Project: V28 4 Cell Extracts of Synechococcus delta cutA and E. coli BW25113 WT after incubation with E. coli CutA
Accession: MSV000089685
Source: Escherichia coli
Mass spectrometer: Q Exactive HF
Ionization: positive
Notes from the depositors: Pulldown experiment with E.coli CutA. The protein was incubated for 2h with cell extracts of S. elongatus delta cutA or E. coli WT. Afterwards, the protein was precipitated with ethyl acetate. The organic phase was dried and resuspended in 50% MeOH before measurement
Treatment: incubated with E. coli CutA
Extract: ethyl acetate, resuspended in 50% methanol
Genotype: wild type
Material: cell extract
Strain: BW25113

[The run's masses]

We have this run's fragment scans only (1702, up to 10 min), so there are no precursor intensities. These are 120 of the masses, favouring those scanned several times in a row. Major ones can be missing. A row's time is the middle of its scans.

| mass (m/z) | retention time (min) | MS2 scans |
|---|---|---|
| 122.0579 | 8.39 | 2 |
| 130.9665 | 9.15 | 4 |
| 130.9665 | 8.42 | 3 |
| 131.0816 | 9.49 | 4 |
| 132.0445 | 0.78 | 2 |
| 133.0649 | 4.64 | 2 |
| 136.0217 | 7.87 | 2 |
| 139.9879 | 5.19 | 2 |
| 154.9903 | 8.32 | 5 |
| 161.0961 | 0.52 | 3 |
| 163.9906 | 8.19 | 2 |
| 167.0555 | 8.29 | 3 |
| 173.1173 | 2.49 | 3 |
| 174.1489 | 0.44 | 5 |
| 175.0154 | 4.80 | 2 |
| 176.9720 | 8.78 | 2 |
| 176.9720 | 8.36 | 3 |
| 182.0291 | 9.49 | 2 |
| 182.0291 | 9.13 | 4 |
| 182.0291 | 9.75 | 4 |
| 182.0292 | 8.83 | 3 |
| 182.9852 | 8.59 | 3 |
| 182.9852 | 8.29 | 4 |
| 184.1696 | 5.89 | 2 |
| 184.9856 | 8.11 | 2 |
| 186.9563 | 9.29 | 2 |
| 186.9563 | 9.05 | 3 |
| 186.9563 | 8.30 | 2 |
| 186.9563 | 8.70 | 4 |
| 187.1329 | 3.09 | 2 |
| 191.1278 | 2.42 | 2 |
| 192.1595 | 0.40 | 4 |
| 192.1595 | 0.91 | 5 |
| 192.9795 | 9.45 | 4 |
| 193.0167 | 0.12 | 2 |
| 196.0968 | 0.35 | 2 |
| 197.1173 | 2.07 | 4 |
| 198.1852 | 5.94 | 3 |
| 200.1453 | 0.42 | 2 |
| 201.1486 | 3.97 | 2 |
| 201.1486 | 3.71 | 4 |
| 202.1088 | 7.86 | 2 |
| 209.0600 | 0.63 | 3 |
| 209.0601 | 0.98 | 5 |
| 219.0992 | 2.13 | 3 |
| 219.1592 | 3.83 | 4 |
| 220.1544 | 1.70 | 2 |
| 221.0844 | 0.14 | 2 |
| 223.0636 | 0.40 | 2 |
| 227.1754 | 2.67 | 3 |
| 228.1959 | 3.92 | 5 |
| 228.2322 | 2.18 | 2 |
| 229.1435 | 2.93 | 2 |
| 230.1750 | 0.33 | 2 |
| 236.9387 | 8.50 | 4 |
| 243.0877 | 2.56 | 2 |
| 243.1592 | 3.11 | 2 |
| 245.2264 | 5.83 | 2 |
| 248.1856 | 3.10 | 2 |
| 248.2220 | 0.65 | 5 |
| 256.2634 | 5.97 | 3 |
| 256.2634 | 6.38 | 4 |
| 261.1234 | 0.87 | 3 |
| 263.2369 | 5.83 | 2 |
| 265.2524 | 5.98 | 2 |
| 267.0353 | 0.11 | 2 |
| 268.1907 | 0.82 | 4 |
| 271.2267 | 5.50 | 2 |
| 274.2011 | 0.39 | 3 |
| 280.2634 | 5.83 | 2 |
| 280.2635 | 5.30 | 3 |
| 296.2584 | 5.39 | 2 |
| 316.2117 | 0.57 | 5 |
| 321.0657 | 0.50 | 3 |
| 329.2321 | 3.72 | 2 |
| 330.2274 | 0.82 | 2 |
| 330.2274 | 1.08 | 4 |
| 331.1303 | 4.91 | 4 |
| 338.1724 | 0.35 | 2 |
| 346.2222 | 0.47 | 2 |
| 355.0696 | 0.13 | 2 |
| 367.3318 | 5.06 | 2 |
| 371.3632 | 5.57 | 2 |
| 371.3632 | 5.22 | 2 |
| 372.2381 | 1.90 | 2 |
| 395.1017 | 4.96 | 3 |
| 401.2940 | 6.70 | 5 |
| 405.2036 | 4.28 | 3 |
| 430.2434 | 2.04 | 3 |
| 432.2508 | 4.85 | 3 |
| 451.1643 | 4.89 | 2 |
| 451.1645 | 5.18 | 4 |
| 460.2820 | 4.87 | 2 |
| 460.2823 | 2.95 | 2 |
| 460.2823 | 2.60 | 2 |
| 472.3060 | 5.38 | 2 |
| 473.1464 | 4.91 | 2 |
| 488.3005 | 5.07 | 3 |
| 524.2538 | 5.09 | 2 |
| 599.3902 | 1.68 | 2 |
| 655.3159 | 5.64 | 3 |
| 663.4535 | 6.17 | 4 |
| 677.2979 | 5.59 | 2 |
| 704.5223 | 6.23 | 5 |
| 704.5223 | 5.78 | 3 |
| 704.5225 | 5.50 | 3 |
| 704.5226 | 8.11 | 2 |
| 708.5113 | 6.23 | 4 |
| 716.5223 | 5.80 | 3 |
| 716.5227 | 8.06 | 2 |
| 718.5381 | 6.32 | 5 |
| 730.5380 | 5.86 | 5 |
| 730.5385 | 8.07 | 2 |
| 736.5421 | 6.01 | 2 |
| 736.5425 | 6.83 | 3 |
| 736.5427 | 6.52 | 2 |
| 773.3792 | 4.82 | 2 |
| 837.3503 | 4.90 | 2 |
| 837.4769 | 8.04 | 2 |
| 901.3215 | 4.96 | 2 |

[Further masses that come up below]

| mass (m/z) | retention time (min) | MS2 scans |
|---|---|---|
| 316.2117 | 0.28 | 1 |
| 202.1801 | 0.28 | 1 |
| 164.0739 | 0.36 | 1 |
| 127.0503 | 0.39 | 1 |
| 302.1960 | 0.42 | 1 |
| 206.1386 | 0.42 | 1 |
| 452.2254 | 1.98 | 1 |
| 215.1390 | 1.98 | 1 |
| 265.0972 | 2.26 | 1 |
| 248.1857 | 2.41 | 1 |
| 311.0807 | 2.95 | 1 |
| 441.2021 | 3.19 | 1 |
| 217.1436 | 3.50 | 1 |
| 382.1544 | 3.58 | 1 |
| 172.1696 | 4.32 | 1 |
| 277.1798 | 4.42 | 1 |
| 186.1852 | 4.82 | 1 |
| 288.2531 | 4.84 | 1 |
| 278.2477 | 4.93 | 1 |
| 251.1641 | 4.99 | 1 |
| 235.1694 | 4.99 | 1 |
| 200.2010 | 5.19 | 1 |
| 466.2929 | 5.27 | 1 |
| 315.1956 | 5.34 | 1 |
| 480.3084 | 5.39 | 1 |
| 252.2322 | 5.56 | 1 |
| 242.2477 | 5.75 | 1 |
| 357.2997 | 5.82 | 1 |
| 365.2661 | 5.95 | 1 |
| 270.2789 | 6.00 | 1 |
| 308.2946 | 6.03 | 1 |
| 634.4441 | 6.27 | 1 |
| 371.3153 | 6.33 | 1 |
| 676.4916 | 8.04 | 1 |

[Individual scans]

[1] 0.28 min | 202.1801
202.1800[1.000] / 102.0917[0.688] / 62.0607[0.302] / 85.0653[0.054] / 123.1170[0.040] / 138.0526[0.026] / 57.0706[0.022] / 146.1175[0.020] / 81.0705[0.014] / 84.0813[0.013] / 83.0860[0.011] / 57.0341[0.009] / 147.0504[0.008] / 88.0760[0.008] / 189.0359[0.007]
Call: C11H23NO2, seen as [M+H]+. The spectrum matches 4-Hydroxy-1-(2-hydroxyethyl)-2,2,6,6-tetramethylpiperidine, C1C(O)CC(C)(C)N(CCO)C1(C)C (MSI level 2).
Peak assignments:
- 62.0607: C2H8NO+
- 81.0705: C6H9+
- 83.0860: C6H11+
- 84.0813: C5H10N+ tetrahydropyridinium (piperidine type)
- 85.0653: C5H9O+
- 88.0760: C4H10NO+
- 102.0917: C5H12NO+
- 123.1170: C9H15+
- 146.1175: C7H16NO2+
- 202.1800: C11H24NO2+ (precursor)

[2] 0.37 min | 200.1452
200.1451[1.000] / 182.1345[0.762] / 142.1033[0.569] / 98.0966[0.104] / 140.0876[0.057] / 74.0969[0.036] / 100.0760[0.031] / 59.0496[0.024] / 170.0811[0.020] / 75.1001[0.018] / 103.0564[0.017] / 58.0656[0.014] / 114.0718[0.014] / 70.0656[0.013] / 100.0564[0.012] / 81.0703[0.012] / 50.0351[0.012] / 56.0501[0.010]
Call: Triisopropanolamine borate, C9H18BNO3, [M+H]+, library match (level 2). SMILES CC1CN2CC(C)OB(O1)OC(C)C2

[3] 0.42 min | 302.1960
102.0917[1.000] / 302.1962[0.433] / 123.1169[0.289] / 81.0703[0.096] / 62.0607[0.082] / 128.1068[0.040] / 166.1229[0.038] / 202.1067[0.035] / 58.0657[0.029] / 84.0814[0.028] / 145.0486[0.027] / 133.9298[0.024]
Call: Tentatively CC1(C)CC(OC(=O)CCC(=O)O)CC(C)(C)N1CCO (C15H27NO5, [M+H]+).
Possible structures for C15H27NO5 [M+H]+ (probability):
- 64% CC1(C)CC(OC(=O)CCC(=O)O)CC(C)(C)N1CCO
- 5% CC1(C)CC(O)CC(C)(C)N1CCOC(=O)CCC(=O)O
- 4% CCON1C(C)(C)CC(OC(=O)CCC(=O)O)CC1(C)C
- 3% CC(O)N1C(C)(C)CC(OC(=O)CCC(=O)O)CC1(C)C
- 24% something else
Peak assignments:
- 62.0607: C2H8NO+
- 81.0703: C6H9+
- 102.0917: C5H12NO+
- 123.1169: C9H15+
- 128.1068: C7H14NO+
- 302.1962: C15H28NO5+ (precursor)

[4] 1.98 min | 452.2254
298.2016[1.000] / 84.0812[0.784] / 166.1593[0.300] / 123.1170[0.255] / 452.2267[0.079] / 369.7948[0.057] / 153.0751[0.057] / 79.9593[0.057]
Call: Tentatively COC(=O)CCC(=O)OCCN1C(C)(C)CC(OC(=O)CCC(=O)OC)CC1(C)C (C21H35NO8, [M+Na]+).
Possible structures for C21H35NO8 [M+Na]+ (probability):
- 51% COC(=O)CCC(=O)OCCN1C(C)(C)CC(OC(=O)CCC(=O)OC)CC1(C)C
- 49% something else
Peak assignments:
- 84.0812: C5H10N+
- 123.1170: C9H15+
- 166.1593: C11H20N+
- 298.2016: C16H28NO4+
- 452.2267: C21H35NNaO8+ (precursor)

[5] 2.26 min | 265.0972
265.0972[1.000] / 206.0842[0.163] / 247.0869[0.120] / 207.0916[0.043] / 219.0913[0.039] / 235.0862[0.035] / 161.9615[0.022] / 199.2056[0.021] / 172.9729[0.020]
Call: [M+H]+ of C16H12N2O2, probably Perlolyrine, OCc1ccc(-c2nccc3c2[nH]c2ccccc23)o1.
Possible structures for C16H12N2O2 [M+H]+ (probability):
- 72% Perlolyrine, OCc1ccc(-c2nccc3c2[nH]c2ccccc23)o1
- 28% something else
Peak assignments:
- 206.0842: C14H10N2+•
- 207.0916: C14H11N2+
- 219.0913: C15H11N2+
- 235.0862: C15H11N2O+
- 247.0869: C16H11N2O+
- 265.0972: C16H13N2O2+ (precursor)

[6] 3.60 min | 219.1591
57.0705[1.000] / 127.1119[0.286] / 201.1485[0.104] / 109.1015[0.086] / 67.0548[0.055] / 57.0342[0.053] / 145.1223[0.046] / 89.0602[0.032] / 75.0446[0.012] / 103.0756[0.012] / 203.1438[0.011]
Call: [M+H]+ of MG 8:0, C11H22O4; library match, given at the level the spectrum supports.
Peak assignments:
- 57.0342: C3H5O+
- 57.0705: C4H9+
- 67.0548: C5H7+
- 75.0446: C3H7O2+
- 89.0602: C4H9O2+
- 103.0756: C5H11O2+
- 109.1015: C8H13+
- 127.1119: C8H15O+
- 145.1223: C8H17O2+
- 201.1485: C11H21O3+

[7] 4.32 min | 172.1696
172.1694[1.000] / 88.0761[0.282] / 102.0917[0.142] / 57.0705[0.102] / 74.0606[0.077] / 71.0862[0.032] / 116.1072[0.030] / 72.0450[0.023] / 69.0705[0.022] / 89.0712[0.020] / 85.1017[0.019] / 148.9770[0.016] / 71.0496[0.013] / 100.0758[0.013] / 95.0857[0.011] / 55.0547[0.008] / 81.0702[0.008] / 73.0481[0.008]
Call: [M+H]+ of C10H21NO, probably Decanamide, CCCCCCCCCC(N)=O. Class: Fatty Acyls.
Possible structures for C10H21NO [M+H]+ (probability):
- 73% Decanamide, CCCCCCCCCC(N)=O
- 27% something else
Peak assignments:
- 57.0705: C4H9+ from *CCCC
- 69.0705: C5H9+
- 71.0496: C4H7O+
- 71.0862: C5H11+ from *CCCCC
- 72.0450: C3H6NO+
- 74.0606: C3H8NO+
- 85.1017: C6H13+ from *CCCCCC
- 88.0761: C4H10NO+ from *CCCC(N)=O
- 100.0758: C5H10NO+ from *CCCCC(N)=O
- 102.0917: C5H12NO+ from *CCCCC(N)=O
- 116.1072: C6H14NO+ from *CCCCCC(N)=O
- 172.1694: C10H22NO+ (precursor)

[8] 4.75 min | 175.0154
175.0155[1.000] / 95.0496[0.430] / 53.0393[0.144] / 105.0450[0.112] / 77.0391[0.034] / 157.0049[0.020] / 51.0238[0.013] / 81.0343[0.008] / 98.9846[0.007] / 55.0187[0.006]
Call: [M+H]+ of Phenylphosphoric acid (C6H7O4P); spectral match. O=P(O)(O)Oc1ccccc1.
Peak assignments:
- 53.0393: C4H5+
- 77.0391: C6H5+ phenyl
- 95.0496: C6H7O+ from *Oc1ccccc1
- 157.0049: C6H6O3P+
- 175.0155: C6H8O4P+ (precursor)

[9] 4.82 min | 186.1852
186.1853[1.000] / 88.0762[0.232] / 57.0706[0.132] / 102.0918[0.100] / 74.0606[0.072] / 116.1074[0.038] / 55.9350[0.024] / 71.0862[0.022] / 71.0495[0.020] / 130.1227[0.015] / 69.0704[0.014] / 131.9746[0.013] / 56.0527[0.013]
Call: Likely undecanamide, CCCCCCCCCCC(N)=O or a close isomer (C11H23NO, [M+H]+). Class: Fatty Acyls.
Peak assignments:
- 57.0706: C4H9+
- 69.0704: C5H9+
- 71.0495: C4H7O+
- 71.0862: C5H11+
- 74.0606: C3H8NO+
- 88.0762: C4H10NO+
- 102.0918: C5H12NO+
- 116.1074: C6H14NO+
- 130.1227: C7H16NO+
- 186.1853: C11H24NO+ (precursor)

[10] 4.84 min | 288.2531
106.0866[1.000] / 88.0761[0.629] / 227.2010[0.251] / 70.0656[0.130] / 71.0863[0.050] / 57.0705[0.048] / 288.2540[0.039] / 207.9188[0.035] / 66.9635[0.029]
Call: Putatively Lauryl diethanolamide (C16H33NO3, [M+H]+): CCCCCCCCCCCC(=O)N(CCO)CCO Chain isomers are possible. Class: Lipids and lipid-like molecules > Fatty Acyls.
Peak assignments:
- 57.0705: C4H9+
- 70.0656: C4H8N+
- 71.0863: C5H11+
- 88.0761: C4H10NO+
- 106.0866: C4H12NO2+
- 227.2010: C14H27O2+
- 288.2540: C16H34NO3+ (precursor)

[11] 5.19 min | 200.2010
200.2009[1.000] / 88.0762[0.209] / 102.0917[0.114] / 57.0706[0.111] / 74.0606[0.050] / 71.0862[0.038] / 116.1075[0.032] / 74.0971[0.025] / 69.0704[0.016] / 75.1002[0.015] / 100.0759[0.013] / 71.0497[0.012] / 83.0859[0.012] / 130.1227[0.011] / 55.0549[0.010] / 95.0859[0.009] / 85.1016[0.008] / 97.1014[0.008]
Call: Likely Dodecanamide, CCCCCCCCCCCC(N)=O or a close isomer (C12H25NO, [M+H]+). Class: Fatty Acyls.
Peak assignments:
- 55.0549: C4H7+
- 57.0706: C4H9+
- 69.0704: C5H9+
- 71.0497: C4H7O+
- 71.0862: C5H11+
- 74.0606: C3H8NO+
- 74.0971: C4H12N+
- 83.0859: C6H11+
- 88.0762: C4H10NO+
- 95.0859: C7H11+
- 100.0759: C5H10NO+
- 102.0917: C5H12NO+
- 116.1075: C6H14NO+
- 130.1227: C7H16NO+
- 200.2009: C12H26NO+ (precursor)

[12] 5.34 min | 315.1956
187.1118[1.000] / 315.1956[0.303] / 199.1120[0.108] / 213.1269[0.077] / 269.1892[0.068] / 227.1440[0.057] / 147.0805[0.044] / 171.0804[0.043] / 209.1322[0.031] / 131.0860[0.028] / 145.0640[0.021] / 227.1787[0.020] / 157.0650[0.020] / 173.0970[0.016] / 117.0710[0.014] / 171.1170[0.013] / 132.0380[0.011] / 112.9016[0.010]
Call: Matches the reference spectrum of 1,4a-dimethyl-9-oxo-7-propan-2-yl-3,4,10,10a-tetrahydro-2H-phenanthrene-1-carboxylic acid. Formula C20H26O3, ion [M+H]+, structure CC(C)c1ccc2c(c1)C(=O)CC1C(C)(C(=O)O)CCCC21C. (Prenol lipids).
Peak assignments:
- 131.0860: C10H11+
- 147.0805: C10H11O+
- 171.0804: C12H11O+
- 173.0970: C12H13O+
- 187.1118: C13H15O+
- 199.1120: C14H15O+
- 209.1322: C16H17+
- 227.1440: C16H19O+
- 315.1956: C20H27O3+ (precursor)

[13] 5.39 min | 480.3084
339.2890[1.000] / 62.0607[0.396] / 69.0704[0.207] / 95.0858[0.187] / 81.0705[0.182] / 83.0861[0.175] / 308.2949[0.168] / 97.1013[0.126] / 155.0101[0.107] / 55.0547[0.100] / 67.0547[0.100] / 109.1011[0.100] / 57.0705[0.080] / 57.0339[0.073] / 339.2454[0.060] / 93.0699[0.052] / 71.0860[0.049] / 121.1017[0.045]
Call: Fragments are those of a lysophosphatidylethanolamine. Mass fits LPE 18:1, C23H46NO7P, as [M+H]+.
Peak assignments:
- 55.0547: C4H7+
- 57.0339: C3H5O+
- 57.0705: C4H9+
- 62.0607: C2H8NO+
- 67.0547: C5H7+
- 69.0704: C5H9+
- 71.0860: C5H11+
- 81.0705: C6H9+
- 83.0861: C6H11+
- 93.0699: C7H9+
- 95.0858: C7H11+
- 97.1013: C7H13+
- 109.1011: C8H13+
- 121.1017: C9H13+
- 155.0101: C3H8O5P+
- 308.2949: C20H38NO+

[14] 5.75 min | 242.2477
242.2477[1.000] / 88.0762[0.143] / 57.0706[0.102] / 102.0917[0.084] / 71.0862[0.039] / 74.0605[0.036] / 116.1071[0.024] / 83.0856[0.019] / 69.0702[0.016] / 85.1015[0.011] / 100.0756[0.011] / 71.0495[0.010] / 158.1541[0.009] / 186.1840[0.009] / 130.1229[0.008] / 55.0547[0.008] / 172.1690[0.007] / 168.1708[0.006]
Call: Tentatively Pentadecanamide, CCCCCCCCCCCCCCC(N)=O or a related isomer (C15H31NO, [M+H]+). Class: Fatty Acyls.
Possible structures for C15H31NO [M+H]+ (probability):
- 29% Pentadecanamide, CCCCCCCCCCCCCCC(N)=O
- 71% something else
Peak assignments:
- 55.0547: C4H7+
- 57.0706: C4H9+
- 69.0702: C5H9+
- 71.0495: C4H7O+
- 71.0862: C5H11+
- 74.0605: C3H8NO+
- 83.0856: C6H11+
- 85.1015: C6H13+
- 88.0762: C4H10NO+
- 100.0756: C5H10NO+
- 102.0917: C5H12NO+
- 116.1071: C6H14NO+
- 130.1229: C7H16NO+
- 158.1541: C9H20NO+
- 172.1690: C10H22NO+
- 242.2477: C15H32NO+ (precursor)

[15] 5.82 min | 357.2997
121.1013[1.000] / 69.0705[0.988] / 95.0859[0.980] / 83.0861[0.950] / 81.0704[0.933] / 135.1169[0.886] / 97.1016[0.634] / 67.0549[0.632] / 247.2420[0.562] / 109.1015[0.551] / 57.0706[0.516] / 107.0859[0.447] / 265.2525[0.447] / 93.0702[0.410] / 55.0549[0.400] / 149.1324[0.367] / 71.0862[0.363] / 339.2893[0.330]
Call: Tentatively the lipid MG 18:1 (C21H40O4, [M+H]+).
Peak assignments:
- 55.0549: C4H7+
- 57.0706: C4H9+
- 67.0549: C5H7+
- 69.0705: C5H9+
- 71.0862: C5H11+
- 81.0704: C6H9+
- 83.0861: C6H11+
- 93.0702: C7H9+
- 95.0859: C7H11+
- 97.1016: C7H13+
- 107.0859: C8H11+
- 109.1015: C8H13+
- 121.1013: C9H13+
- 135.1169: C10H15+
- 149.1324: C11H17+
- 247.2420: C18H31+
- 265.2525: C18H33O+
- 339.2893: C21H39O3+

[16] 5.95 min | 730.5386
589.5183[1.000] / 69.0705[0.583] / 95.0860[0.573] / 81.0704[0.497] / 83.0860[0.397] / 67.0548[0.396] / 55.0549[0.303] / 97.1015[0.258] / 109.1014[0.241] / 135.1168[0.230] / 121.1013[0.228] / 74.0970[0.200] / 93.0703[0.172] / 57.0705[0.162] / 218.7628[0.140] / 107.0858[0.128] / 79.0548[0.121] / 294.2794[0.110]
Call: phosphatidylethanolamine; PE 35:2; C40H76NO8P; [M+H]+.
Peak assignments:
- 55.0549: C4H7+
- 57.0705: C4H9+
- 67.0548: C5H7+
- 69.0705: C5H9+
- 74.0970: C4H12N+
- 79.0548: C6H7+
- 81.0704: C6H9+
- 83.0860: C6H11+
- 93.0703: C7H9+
- 95.0860: C7H11+
- 97.1015: C7H13+
- 107.0858: C8H11+
- 109.1014: C8H13+
- 121.1013: C9H13+
- 135.1168: C10H15+
- 294.2794: C19H36NO+

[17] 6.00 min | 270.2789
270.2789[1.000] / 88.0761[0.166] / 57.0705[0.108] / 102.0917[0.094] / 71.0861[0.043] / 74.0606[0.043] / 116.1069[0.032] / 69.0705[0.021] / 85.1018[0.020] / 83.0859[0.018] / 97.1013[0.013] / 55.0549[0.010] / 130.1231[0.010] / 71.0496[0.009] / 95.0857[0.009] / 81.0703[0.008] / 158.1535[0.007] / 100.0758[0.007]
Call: Tentatively Heptadecanamide, CCCCCCCCCCCCCCCCC(N)=O or a related isomer (C17H35NO, [M+H]+).
Peak assignments:
- 55.0549: C4H7+
- 57.0705: C4H9+
- 69.0705: C5H9+
- 71.0496: C4H7O+
- 71.0861: C5H11+
- 74.0606: C3H8NO+
- 81.0703: C6H9+
- 83.0859: C6H11+
- 85.1018: C6H13+
- 88.0761: C4H10NO+
- 95.0857: C7H11+
- 97.1013: C7H13+
- 100.0758: C5H10NO+
- 102.0917: C5H12NO+
- 116.1069: C6H14NO+
- 130.1231: C7H16NO+
- 158.1535: C9H20NO+
- 270.2789: C17H36NO+ (precursor)

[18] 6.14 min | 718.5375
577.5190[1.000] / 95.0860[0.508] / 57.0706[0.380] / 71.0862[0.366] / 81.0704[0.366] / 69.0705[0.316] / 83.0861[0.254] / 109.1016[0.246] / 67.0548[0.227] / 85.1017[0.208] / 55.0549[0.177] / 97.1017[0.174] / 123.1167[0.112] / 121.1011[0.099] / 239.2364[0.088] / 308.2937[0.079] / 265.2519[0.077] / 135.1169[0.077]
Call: phosphatidylethanolamine; PE 34:1; C39H76NO8P; [M+H]+. Sum composition; the individual chains are not resolved.
Peak assignments:
- 55.0549: C4H7+
- 57.0706: C4H9+
- 67.0548: C5H7+
- 69.0705: C5H9+
- 71.0862: C5H11+
- 81.0704: C6H9+
- 83.0861: C6H11+
- 85.1017: C6H13+
- 95.0860: C7H11+
- 97.1017: C7H13+
- 109.1016: C8H13+
- 121.1011: C9H13+
- 123.1167: C9H15+
- 135.1169: C10H15+
- 577.5190: C37H69O4+

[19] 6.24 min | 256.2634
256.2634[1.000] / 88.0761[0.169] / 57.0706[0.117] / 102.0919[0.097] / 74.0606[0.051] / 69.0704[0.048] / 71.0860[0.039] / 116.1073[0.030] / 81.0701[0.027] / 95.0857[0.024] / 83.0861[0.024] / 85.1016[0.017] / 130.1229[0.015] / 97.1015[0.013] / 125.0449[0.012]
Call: C16H33NO, seen as [M+H]+. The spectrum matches Palmitamide, CCCCCCCCCCCCCCCC(N)=O (MSI level 2). Chain isomers are possible. (Lipids and lipid-like molecules / Fatty Acyls).
Peak assignments:
- 57.0706: C4H9+
- 69.0704: C5H9+
- 71.0860: C5H11+
- 74.0606: C3H8NO+
- 81.0701: C6H9+
- 83.0861: C6H11+
- 85.1016: C6H13+
- 88.0761: C4H10NO+
- 95.0857: C7H11+
- 97.1015: C7H13+
- 102.0919: C5H12NO+
- 116.1073: C6H14NO+
- 130.1229: C7H16NO+
- 256.2634: C16H34NO+ (precursor)

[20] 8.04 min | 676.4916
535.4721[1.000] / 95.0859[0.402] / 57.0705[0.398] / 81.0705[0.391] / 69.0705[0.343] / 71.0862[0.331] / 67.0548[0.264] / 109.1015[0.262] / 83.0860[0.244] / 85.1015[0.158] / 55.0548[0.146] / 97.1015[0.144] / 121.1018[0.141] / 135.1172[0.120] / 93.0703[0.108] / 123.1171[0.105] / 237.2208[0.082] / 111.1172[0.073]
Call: Fragments are those of a phosphatidylethanolamine. Mass fits PE 31:1, C36H70NO8P, as [M+H]+.
Peak assignments:
- 55.0548: C4H7+
- 57.0705: C4H9+
- 67.0548: C5H7+
- 69.0705: C5H9+
- 71.0862: C5H11+
- 81.0705: C6H9+
- 83.0860: C6H11+
- 85.1015: C6H13+
- 93.0703: C7H9+
- 95.0859: C7H11+
- 97.1015: C7H13+
- 109.1015: C8H13+
- 111.1172: C8H15+
- 121.1018: C9H13+
- 123.1171: C9H15+
- 135.1172: C10H15+
- 535.4721: C34H63O4+

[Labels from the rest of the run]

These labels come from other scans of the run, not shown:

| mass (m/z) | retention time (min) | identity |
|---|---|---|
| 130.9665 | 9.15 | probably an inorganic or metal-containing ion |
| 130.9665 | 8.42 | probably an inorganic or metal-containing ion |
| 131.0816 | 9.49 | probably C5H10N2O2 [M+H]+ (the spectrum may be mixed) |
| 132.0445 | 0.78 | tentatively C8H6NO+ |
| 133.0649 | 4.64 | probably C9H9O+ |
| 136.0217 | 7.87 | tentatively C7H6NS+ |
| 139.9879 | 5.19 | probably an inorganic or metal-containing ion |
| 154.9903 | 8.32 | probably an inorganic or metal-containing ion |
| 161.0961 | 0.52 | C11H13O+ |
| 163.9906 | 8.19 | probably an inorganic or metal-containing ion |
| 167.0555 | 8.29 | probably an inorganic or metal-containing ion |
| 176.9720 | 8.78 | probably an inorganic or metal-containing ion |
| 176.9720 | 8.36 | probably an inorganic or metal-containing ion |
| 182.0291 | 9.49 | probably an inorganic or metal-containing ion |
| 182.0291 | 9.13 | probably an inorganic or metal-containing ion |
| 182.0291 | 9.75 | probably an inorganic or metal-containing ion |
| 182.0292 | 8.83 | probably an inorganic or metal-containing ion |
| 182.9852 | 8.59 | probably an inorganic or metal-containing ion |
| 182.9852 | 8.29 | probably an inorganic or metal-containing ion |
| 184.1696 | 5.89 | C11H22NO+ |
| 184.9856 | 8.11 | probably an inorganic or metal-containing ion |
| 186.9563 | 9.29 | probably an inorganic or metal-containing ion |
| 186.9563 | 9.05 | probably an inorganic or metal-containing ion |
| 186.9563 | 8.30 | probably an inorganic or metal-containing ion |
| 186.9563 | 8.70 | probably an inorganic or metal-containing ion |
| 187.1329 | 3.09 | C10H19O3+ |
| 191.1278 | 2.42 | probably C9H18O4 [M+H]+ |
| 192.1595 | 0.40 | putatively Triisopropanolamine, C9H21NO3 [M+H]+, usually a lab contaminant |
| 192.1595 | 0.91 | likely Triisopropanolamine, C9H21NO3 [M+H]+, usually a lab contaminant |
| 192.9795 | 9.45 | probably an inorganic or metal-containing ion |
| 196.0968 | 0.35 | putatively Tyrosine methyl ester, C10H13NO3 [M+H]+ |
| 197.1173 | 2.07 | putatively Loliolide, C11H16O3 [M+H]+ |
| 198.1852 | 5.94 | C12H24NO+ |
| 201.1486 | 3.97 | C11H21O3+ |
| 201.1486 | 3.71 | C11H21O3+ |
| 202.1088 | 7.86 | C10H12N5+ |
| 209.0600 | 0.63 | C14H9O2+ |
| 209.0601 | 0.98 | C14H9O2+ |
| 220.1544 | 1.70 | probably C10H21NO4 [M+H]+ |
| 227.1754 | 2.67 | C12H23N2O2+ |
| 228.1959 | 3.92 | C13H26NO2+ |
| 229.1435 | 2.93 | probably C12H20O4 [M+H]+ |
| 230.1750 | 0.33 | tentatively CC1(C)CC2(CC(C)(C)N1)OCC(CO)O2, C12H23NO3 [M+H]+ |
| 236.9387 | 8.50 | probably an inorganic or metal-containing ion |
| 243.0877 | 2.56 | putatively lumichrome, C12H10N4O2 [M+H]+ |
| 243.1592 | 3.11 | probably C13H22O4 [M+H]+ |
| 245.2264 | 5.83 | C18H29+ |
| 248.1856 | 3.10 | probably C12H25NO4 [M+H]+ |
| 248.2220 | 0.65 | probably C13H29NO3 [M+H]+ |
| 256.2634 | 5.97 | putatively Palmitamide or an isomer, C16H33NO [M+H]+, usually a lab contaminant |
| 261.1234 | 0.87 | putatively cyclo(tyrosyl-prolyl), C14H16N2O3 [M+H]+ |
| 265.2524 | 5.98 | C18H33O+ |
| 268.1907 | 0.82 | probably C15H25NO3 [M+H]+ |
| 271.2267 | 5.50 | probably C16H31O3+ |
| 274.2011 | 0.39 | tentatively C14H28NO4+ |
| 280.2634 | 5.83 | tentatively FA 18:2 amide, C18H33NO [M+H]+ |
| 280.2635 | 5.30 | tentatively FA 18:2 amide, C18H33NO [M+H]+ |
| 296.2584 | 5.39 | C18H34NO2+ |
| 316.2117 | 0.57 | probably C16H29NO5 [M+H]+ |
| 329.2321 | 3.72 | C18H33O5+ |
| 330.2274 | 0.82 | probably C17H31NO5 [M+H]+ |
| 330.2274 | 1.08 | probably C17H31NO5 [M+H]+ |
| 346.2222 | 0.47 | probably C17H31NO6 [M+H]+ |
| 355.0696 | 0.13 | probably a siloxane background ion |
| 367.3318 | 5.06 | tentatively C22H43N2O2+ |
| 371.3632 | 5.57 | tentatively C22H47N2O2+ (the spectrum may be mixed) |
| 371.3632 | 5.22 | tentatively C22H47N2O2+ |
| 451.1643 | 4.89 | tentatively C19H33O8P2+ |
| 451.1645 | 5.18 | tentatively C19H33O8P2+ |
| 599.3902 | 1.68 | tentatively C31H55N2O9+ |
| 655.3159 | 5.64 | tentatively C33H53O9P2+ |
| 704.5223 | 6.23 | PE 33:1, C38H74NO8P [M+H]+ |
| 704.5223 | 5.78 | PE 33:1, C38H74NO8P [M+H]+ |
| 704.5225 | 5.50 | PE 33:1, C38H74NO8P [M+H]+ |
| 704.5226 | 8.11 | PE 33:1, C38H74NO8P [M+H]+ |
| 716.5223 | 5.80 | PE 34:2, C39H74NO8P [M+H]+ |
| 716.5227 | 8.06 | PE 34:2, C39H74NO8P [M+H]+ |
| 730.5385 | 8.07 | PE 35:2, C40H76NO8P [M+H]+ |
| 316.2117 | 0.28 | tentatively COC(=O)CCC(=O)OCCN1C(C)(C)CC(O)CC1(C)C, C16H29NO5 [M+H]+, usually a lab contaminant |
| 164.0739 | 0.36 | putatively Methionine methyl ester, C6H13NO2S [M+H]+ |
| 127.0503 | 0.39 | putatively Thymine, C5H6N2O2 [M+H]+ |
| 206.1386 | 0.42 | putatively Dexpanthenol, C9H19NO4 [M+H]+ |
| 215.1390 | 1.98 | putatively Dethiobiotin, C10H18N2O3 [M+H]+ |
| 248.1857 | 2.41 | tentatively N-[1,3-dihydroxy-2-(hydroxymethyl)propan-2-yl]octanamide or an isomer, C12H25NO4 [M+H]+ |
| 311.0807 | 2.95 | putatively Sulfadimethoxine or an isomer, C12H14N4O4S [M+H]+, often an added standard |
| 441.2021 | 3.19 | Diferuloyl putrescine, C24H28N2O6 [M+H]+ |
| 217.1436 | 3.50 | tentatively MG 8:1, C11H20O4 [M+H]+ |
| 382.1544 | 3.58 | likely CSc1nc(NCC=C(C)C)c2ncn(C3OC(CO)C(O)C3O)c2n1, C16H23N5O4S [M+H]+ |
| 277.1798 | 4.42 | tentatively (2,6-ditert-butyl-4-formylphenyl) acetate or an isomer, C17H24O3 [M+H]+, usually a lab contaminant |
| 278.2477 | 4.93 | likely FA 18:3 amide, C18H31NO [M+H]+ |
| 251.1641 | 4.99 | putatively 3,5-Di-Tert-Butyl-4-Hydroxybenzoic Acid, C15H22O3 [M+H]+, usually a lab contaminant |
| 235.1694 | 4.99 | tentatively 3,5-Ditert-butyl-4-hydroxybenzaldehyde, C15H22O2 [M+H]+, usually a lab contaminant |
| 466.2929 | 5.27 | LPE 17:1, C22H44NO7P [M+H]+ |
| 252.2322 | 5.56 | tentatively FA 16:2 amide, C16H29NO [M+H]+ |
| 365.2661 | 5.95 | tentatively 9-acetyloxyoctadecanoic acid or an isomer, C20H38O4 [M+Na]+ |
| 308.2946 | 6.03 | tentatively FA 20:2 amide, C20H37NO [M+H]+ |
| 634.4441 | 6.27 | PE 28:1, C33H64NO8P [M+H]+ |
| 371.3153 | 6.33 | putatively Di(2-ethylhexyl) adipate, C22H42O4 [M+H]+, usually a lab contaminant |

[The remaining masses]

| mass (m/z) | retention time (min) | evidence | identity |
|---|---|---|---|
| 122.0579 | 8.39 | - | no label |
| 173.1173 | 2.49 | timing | probably [M+H-H2O]+ of the molecule that gives 191.1278 (C9H18O4) |
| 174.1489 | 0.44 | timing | probably [M+H-H2O]+ of the molecule that gives 192.1595 (putatively Triisopropanolamine), usually a lab contaminant |
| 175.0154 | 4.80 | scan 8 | putatively Phenylphosphoric acid, C6H7O4P [M+H]+ |
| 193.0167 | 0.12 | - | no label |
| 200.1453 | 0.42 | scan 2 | putatively Triisopropanolamine borate, C9H18BNO3 [M+H]+, usually a lab contaminant |
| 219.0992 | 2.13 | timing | probably [M+Na]+ of the molecule that gives 197.1173 (putatively Loliolide) |
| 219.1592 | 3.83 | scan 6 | putatively MG 8:0, C11H22O4 [M+H]+ |
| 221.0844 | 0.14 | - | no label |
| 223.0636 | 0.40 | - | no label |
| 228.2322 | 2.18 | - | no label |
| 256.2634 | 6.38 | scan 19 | putatively Palmitamide or an isomer, C16H33NO [M+H]+, usually a lab contaminant |
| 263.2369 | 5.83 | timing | probably [M+H-NH3]+ of the molecule that gives 280.2634 (tentatively FA 18:2 amide) |
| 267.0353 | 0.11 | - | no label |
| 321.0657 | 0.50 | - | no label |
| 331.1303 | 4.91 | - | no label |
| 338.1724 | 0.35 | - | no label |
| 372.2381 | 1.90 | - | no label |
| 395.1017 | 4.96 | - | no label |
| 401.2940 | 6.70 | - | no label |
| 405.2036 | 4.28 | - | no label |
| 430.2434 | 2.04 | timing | probably [M+H]+ of the molecule that gives 452.2254 (C21H35NO8), usually a lab contaminant |
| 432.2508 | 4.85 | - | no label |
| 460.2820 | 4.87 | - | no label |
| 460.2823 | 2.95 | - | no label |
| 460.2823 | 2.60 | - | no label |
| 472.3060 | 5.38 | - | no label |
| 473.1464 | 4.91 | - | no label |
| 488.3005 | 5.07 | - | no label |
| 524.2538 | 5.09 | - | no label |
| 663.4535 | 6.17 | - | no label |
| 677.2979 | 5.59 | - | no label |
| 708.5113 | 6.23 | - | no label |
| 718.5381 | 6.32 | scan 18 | PE 34:1, C39H76NO8P [M+H]+ |
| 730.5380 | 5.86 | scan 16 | PE 35:2, C40H76NO8P [M+H]+ |
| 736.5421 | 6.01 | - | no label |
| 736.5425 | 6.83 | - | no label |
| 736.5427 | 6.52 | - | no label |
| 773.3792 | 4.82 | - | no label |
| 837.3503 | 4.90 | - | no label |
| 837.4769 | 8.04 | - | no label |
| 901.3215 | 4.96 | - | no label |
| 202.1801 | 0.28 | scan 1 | putatively 4-Hydroxy-1-(2-hydroxyethyl)-2,2,6,6-tetramethylpiperidine, C11H23NO2 [M+H]+, usually a lab contaminant |
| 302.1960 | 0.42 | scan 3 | tentatively CC1(C)CC(OC(=O)CCC(=O)O)CC(C)(C)N1CCO, C15H27NO5 [M+H]+, usually a lab contaminant |
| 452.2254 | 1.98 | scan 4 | tentatively COC(=O)CCC(=O)OCCN1C(C)(C)CC(OC(=O)CCC(=O)OC)CC1(C)C, C21H35NO8 [M+Na]+, usually a lab contaminant |
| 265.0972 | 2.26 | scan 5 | likely Perlolyrine, C16H12N2O2 [M+H]+ |
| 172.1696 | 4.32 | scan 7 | likely Decanamide, C10H21NO [M+H]+ |
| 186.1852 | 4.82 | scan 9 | likely undecanamide or an isomer, C11H23NO [M+H]+ |
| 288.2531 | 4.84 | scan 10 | putatively Lauryl diethanolamide or an isomer, C16H33NO3 [M+H]+, usually a lab contaminant |
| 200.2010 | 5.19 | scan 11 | likely Dodecanamide or an isomer, C12H25NO [M+H]+, usually a lab contaminant |
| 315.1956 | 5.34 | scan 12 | putatively 1,4a-dimethyl-9-oxo-7-propan-2-yl-3,4,10,10a-tetrahydro-2H-phenanthrene-1-carboxylic acid, C20H26O3 [M+H]+ |
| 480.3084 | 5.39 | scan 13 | LPE 18:1, C23H46NO7P [M+H]+ |
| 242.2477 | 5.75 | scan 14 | tentatively Pentadecanamide or an isomer, C15H31NO [M+H]+ |
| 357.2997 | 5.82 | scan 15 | tentatively MG 18:1, C21H40O4 [M+H]+ |
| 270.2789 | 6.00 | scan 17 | tentatively Heptadecanamide or an isomer, C17H35NO [M+H]+, usually a lab contaminant |
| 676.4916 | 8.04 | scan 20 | PE 31:1, C36H70NO8P [M+H]+ |

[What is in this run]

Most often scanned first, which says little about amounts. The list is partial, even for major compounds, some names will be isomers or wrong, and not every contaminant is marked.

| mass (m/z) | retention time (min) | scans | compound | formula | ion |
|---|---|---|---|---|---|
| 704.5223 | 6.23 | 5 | PE 33:1 | C38H74NO8P | [M+H]+ |
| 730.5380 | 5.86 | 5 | PE 35:2 | C40H76NO8P | [M+H]+ |
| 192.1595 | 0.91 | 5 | likely Triisopropanolamine, usually a lab contaminant | C9H21NO3 | [M+H]+ |
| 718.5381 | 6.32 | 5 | PE 34:1 | C39H76NO8P | [M+H]+ |
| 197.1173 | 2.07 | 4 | putatively Loliolide | C11H16O3 | [M+H]+ |
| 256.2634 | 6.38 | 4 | putatively Palmitamide or an isomer, usually a lab contaminant | C16H33NO | [M+H]+ |
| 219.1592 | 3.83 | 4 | putatively MG 8:0 | C11H22O4 | [M+H]+ |
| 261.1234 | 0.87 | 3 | putatively cyclo(tyrosyl-prolyl) | C14H16N2O3 | [M+H]+ |
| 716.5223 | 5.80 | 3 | PE 34:2 | C39H74NO8P | [M+H]+ |
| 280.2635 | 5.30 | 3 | tentatively FA 18:2 amide | C18H33NO | [M+H]+ |
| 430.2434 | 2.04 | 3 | tentatively COC(=O)CCC(=O)OCCN1C(C)(C)CC(OC(=O)CCC(=O)OC)CC1(C)C, usually a lab contaminant | C21H35NO8 | probably [M+H]+ |
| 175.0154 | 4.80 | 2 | putatively Phenylphosphoric acid | C6H7O4P | [M+H]+ |
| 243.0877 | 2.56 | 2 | putatively lumichrome | C12H10N4O2 | [M+H]+ |
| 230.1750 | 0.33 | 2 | tentatively CC1(C)CC2(CC(C)(C)N1)OCC(CO)O2 | C12H23NO3 | [M+H]+ |
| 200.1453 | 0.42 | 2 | putatively Triisopropanolamine borate, usually a lab contaminant | C9H18BNO3 | [M+H]+ |
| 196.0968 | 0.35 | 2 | putatively Tyrosine methyl ester | C10H13NO3 | [M+H]+ |
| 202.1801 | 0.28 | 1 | putatively 4-Hydroxy-1-(2-hydroxyethyl)-2,2,6,6-tetramethylpiperidine, usually a lab contaminant | C11H23NO2 | [M+H]+ |
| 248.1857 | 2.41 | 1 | tentatively N-[1,3-dihydroxy-2-(hydroxymethyl)propan-2-yl]octanamide or an isomer | C12H25NO4 | [M+H]+ |
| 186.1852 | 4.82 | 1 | likely undecanamide or an isomer | C11H23NO | [M+H]+ |
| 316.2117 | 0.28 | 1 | tentatively COC(=O)CCC(=O)OCCN1C(C)(C)CC(O)CC1(C)C, usually a lab contaminant | C16H29NO5 | [M+H]+ |
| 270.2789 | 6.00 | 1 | tentatively Heptadecanamide or an isomer, usually a lab contaminant | C17H35NO | [M+H]+ |
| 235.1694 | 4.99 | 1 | tentatively 3,5-Ditert-butyl-4-hydroxybenzaldehyde, usually a lab contaminant | C15H22O2 | [M+H]+ |
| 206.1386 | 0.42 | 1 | putatively Dexpanthenol | C9H19NO4 | [M+H]+ |
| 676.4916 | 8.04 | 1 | PE 31:1 | C36H70NO8P | [M+H]+ |
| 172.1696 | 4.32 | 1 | likely Decanamide | C10H21NO | [M+H]+ |
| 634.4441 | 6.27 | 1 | PE 28:1 | C33H64NO8P | [M+H]+ |
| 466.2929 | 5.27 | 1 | LPE 17:1 | C22H44NO7P | [M+H]+ |
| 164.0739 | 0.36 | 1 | putatively Methionine methyl ester | C6H13NO2S | [M+H]+ |
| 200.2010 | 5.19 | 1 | likely Dodecanamide or an isomer, usually a lab contaminant | C12H25NO | [M+H]+ |
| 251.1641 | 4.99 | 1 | putatively 3,5-Di-Tert-Butyl-4-Hydroxybenzoic Acid, usually a lab contaminant | C15H22O3 | [M+H]+ |
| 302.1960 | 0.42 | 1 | tentatively CC1(C)CC(OC(=O)CCC(=O)O)CC(C)(C)N1CCO, usually a lab contaminant | C15H27NO5 | [M+H]+ |
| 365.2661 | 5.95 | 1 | tentatively 9-acetyloxyoctadecanoic acid or an isomer | C20H38O4 | [M+Na]+ |
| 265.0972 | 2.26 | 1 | likely Perlolyrine | C16H12N2O2 | [M+H]+ |
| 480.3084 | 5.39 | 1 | LPE 18:1 | C23H46NO7P | [M+H]+ |
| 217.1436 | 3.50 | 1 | tentatively MG 8:1 | C11H20O4 | [M+H]+ |
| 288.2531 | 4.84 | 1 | putatively Lauryl diethanolamide or an isomer, usually a lab contaminant | C16H33NO3 | [M+H]+ |
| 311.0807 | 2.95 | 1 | putatively Sulfadimethoxine or an isomer, often an added standard | C12H14N4O4S | [M+H]+ |
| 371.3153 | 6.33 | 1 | putatively Di(2-ethylhexyl) adipate, usually a lab contaminant | C22H42O4 | [M+H]+ |
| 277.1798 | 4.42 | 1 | tentatively (2,6-ditert-butyl-4-formylphenyl) acetate or an isomer, usually a lab contaminant | C17H24O3 | [M+H]+ |
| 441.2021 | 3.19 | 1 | Diferuloyl putrescine | C24H28N2O6 | [M+H]+ |
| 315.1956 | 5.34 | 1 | putatively 1,4a-dimethyl-9-oxo-7-propan-2-yl-3,4,10,10a-tetrahydro-2H-phenanthrene-1-carboxylic acid | C20H26O3 | [M+H]+ |
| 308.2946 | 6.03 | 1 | tentatively FA 20:2 amide | C20H37NO | [M+H]+ |
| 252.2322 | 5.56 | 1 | tentatively FA 16:2 amide | C16H29NO | [M+H]+ |
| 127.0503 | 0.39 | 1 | putatively Thymine | C5H6N2O2 | [M+H]+ |
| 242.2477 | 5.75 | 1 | tentatively Pentadecanamide or an isomer | C15H31NO | [M+H]+ |
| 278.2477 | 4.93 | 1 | likely FA 18:3 amide | C18H31NO | [M+H]+ |
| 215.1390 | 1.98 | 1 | putatively Dethiobiotin | C10H18N2O3 | [M+H]+ |
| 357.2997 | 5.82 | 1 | tentatively MG 18:1 | C21H40O4 | [M+H]+ |
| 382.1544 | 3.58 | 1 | likely CSc1nc(NCC=C(C)C)c2ncn(C3OC(CO)C(O)C3O)c2n1 | C16H23N5O4S | [M+H]+ |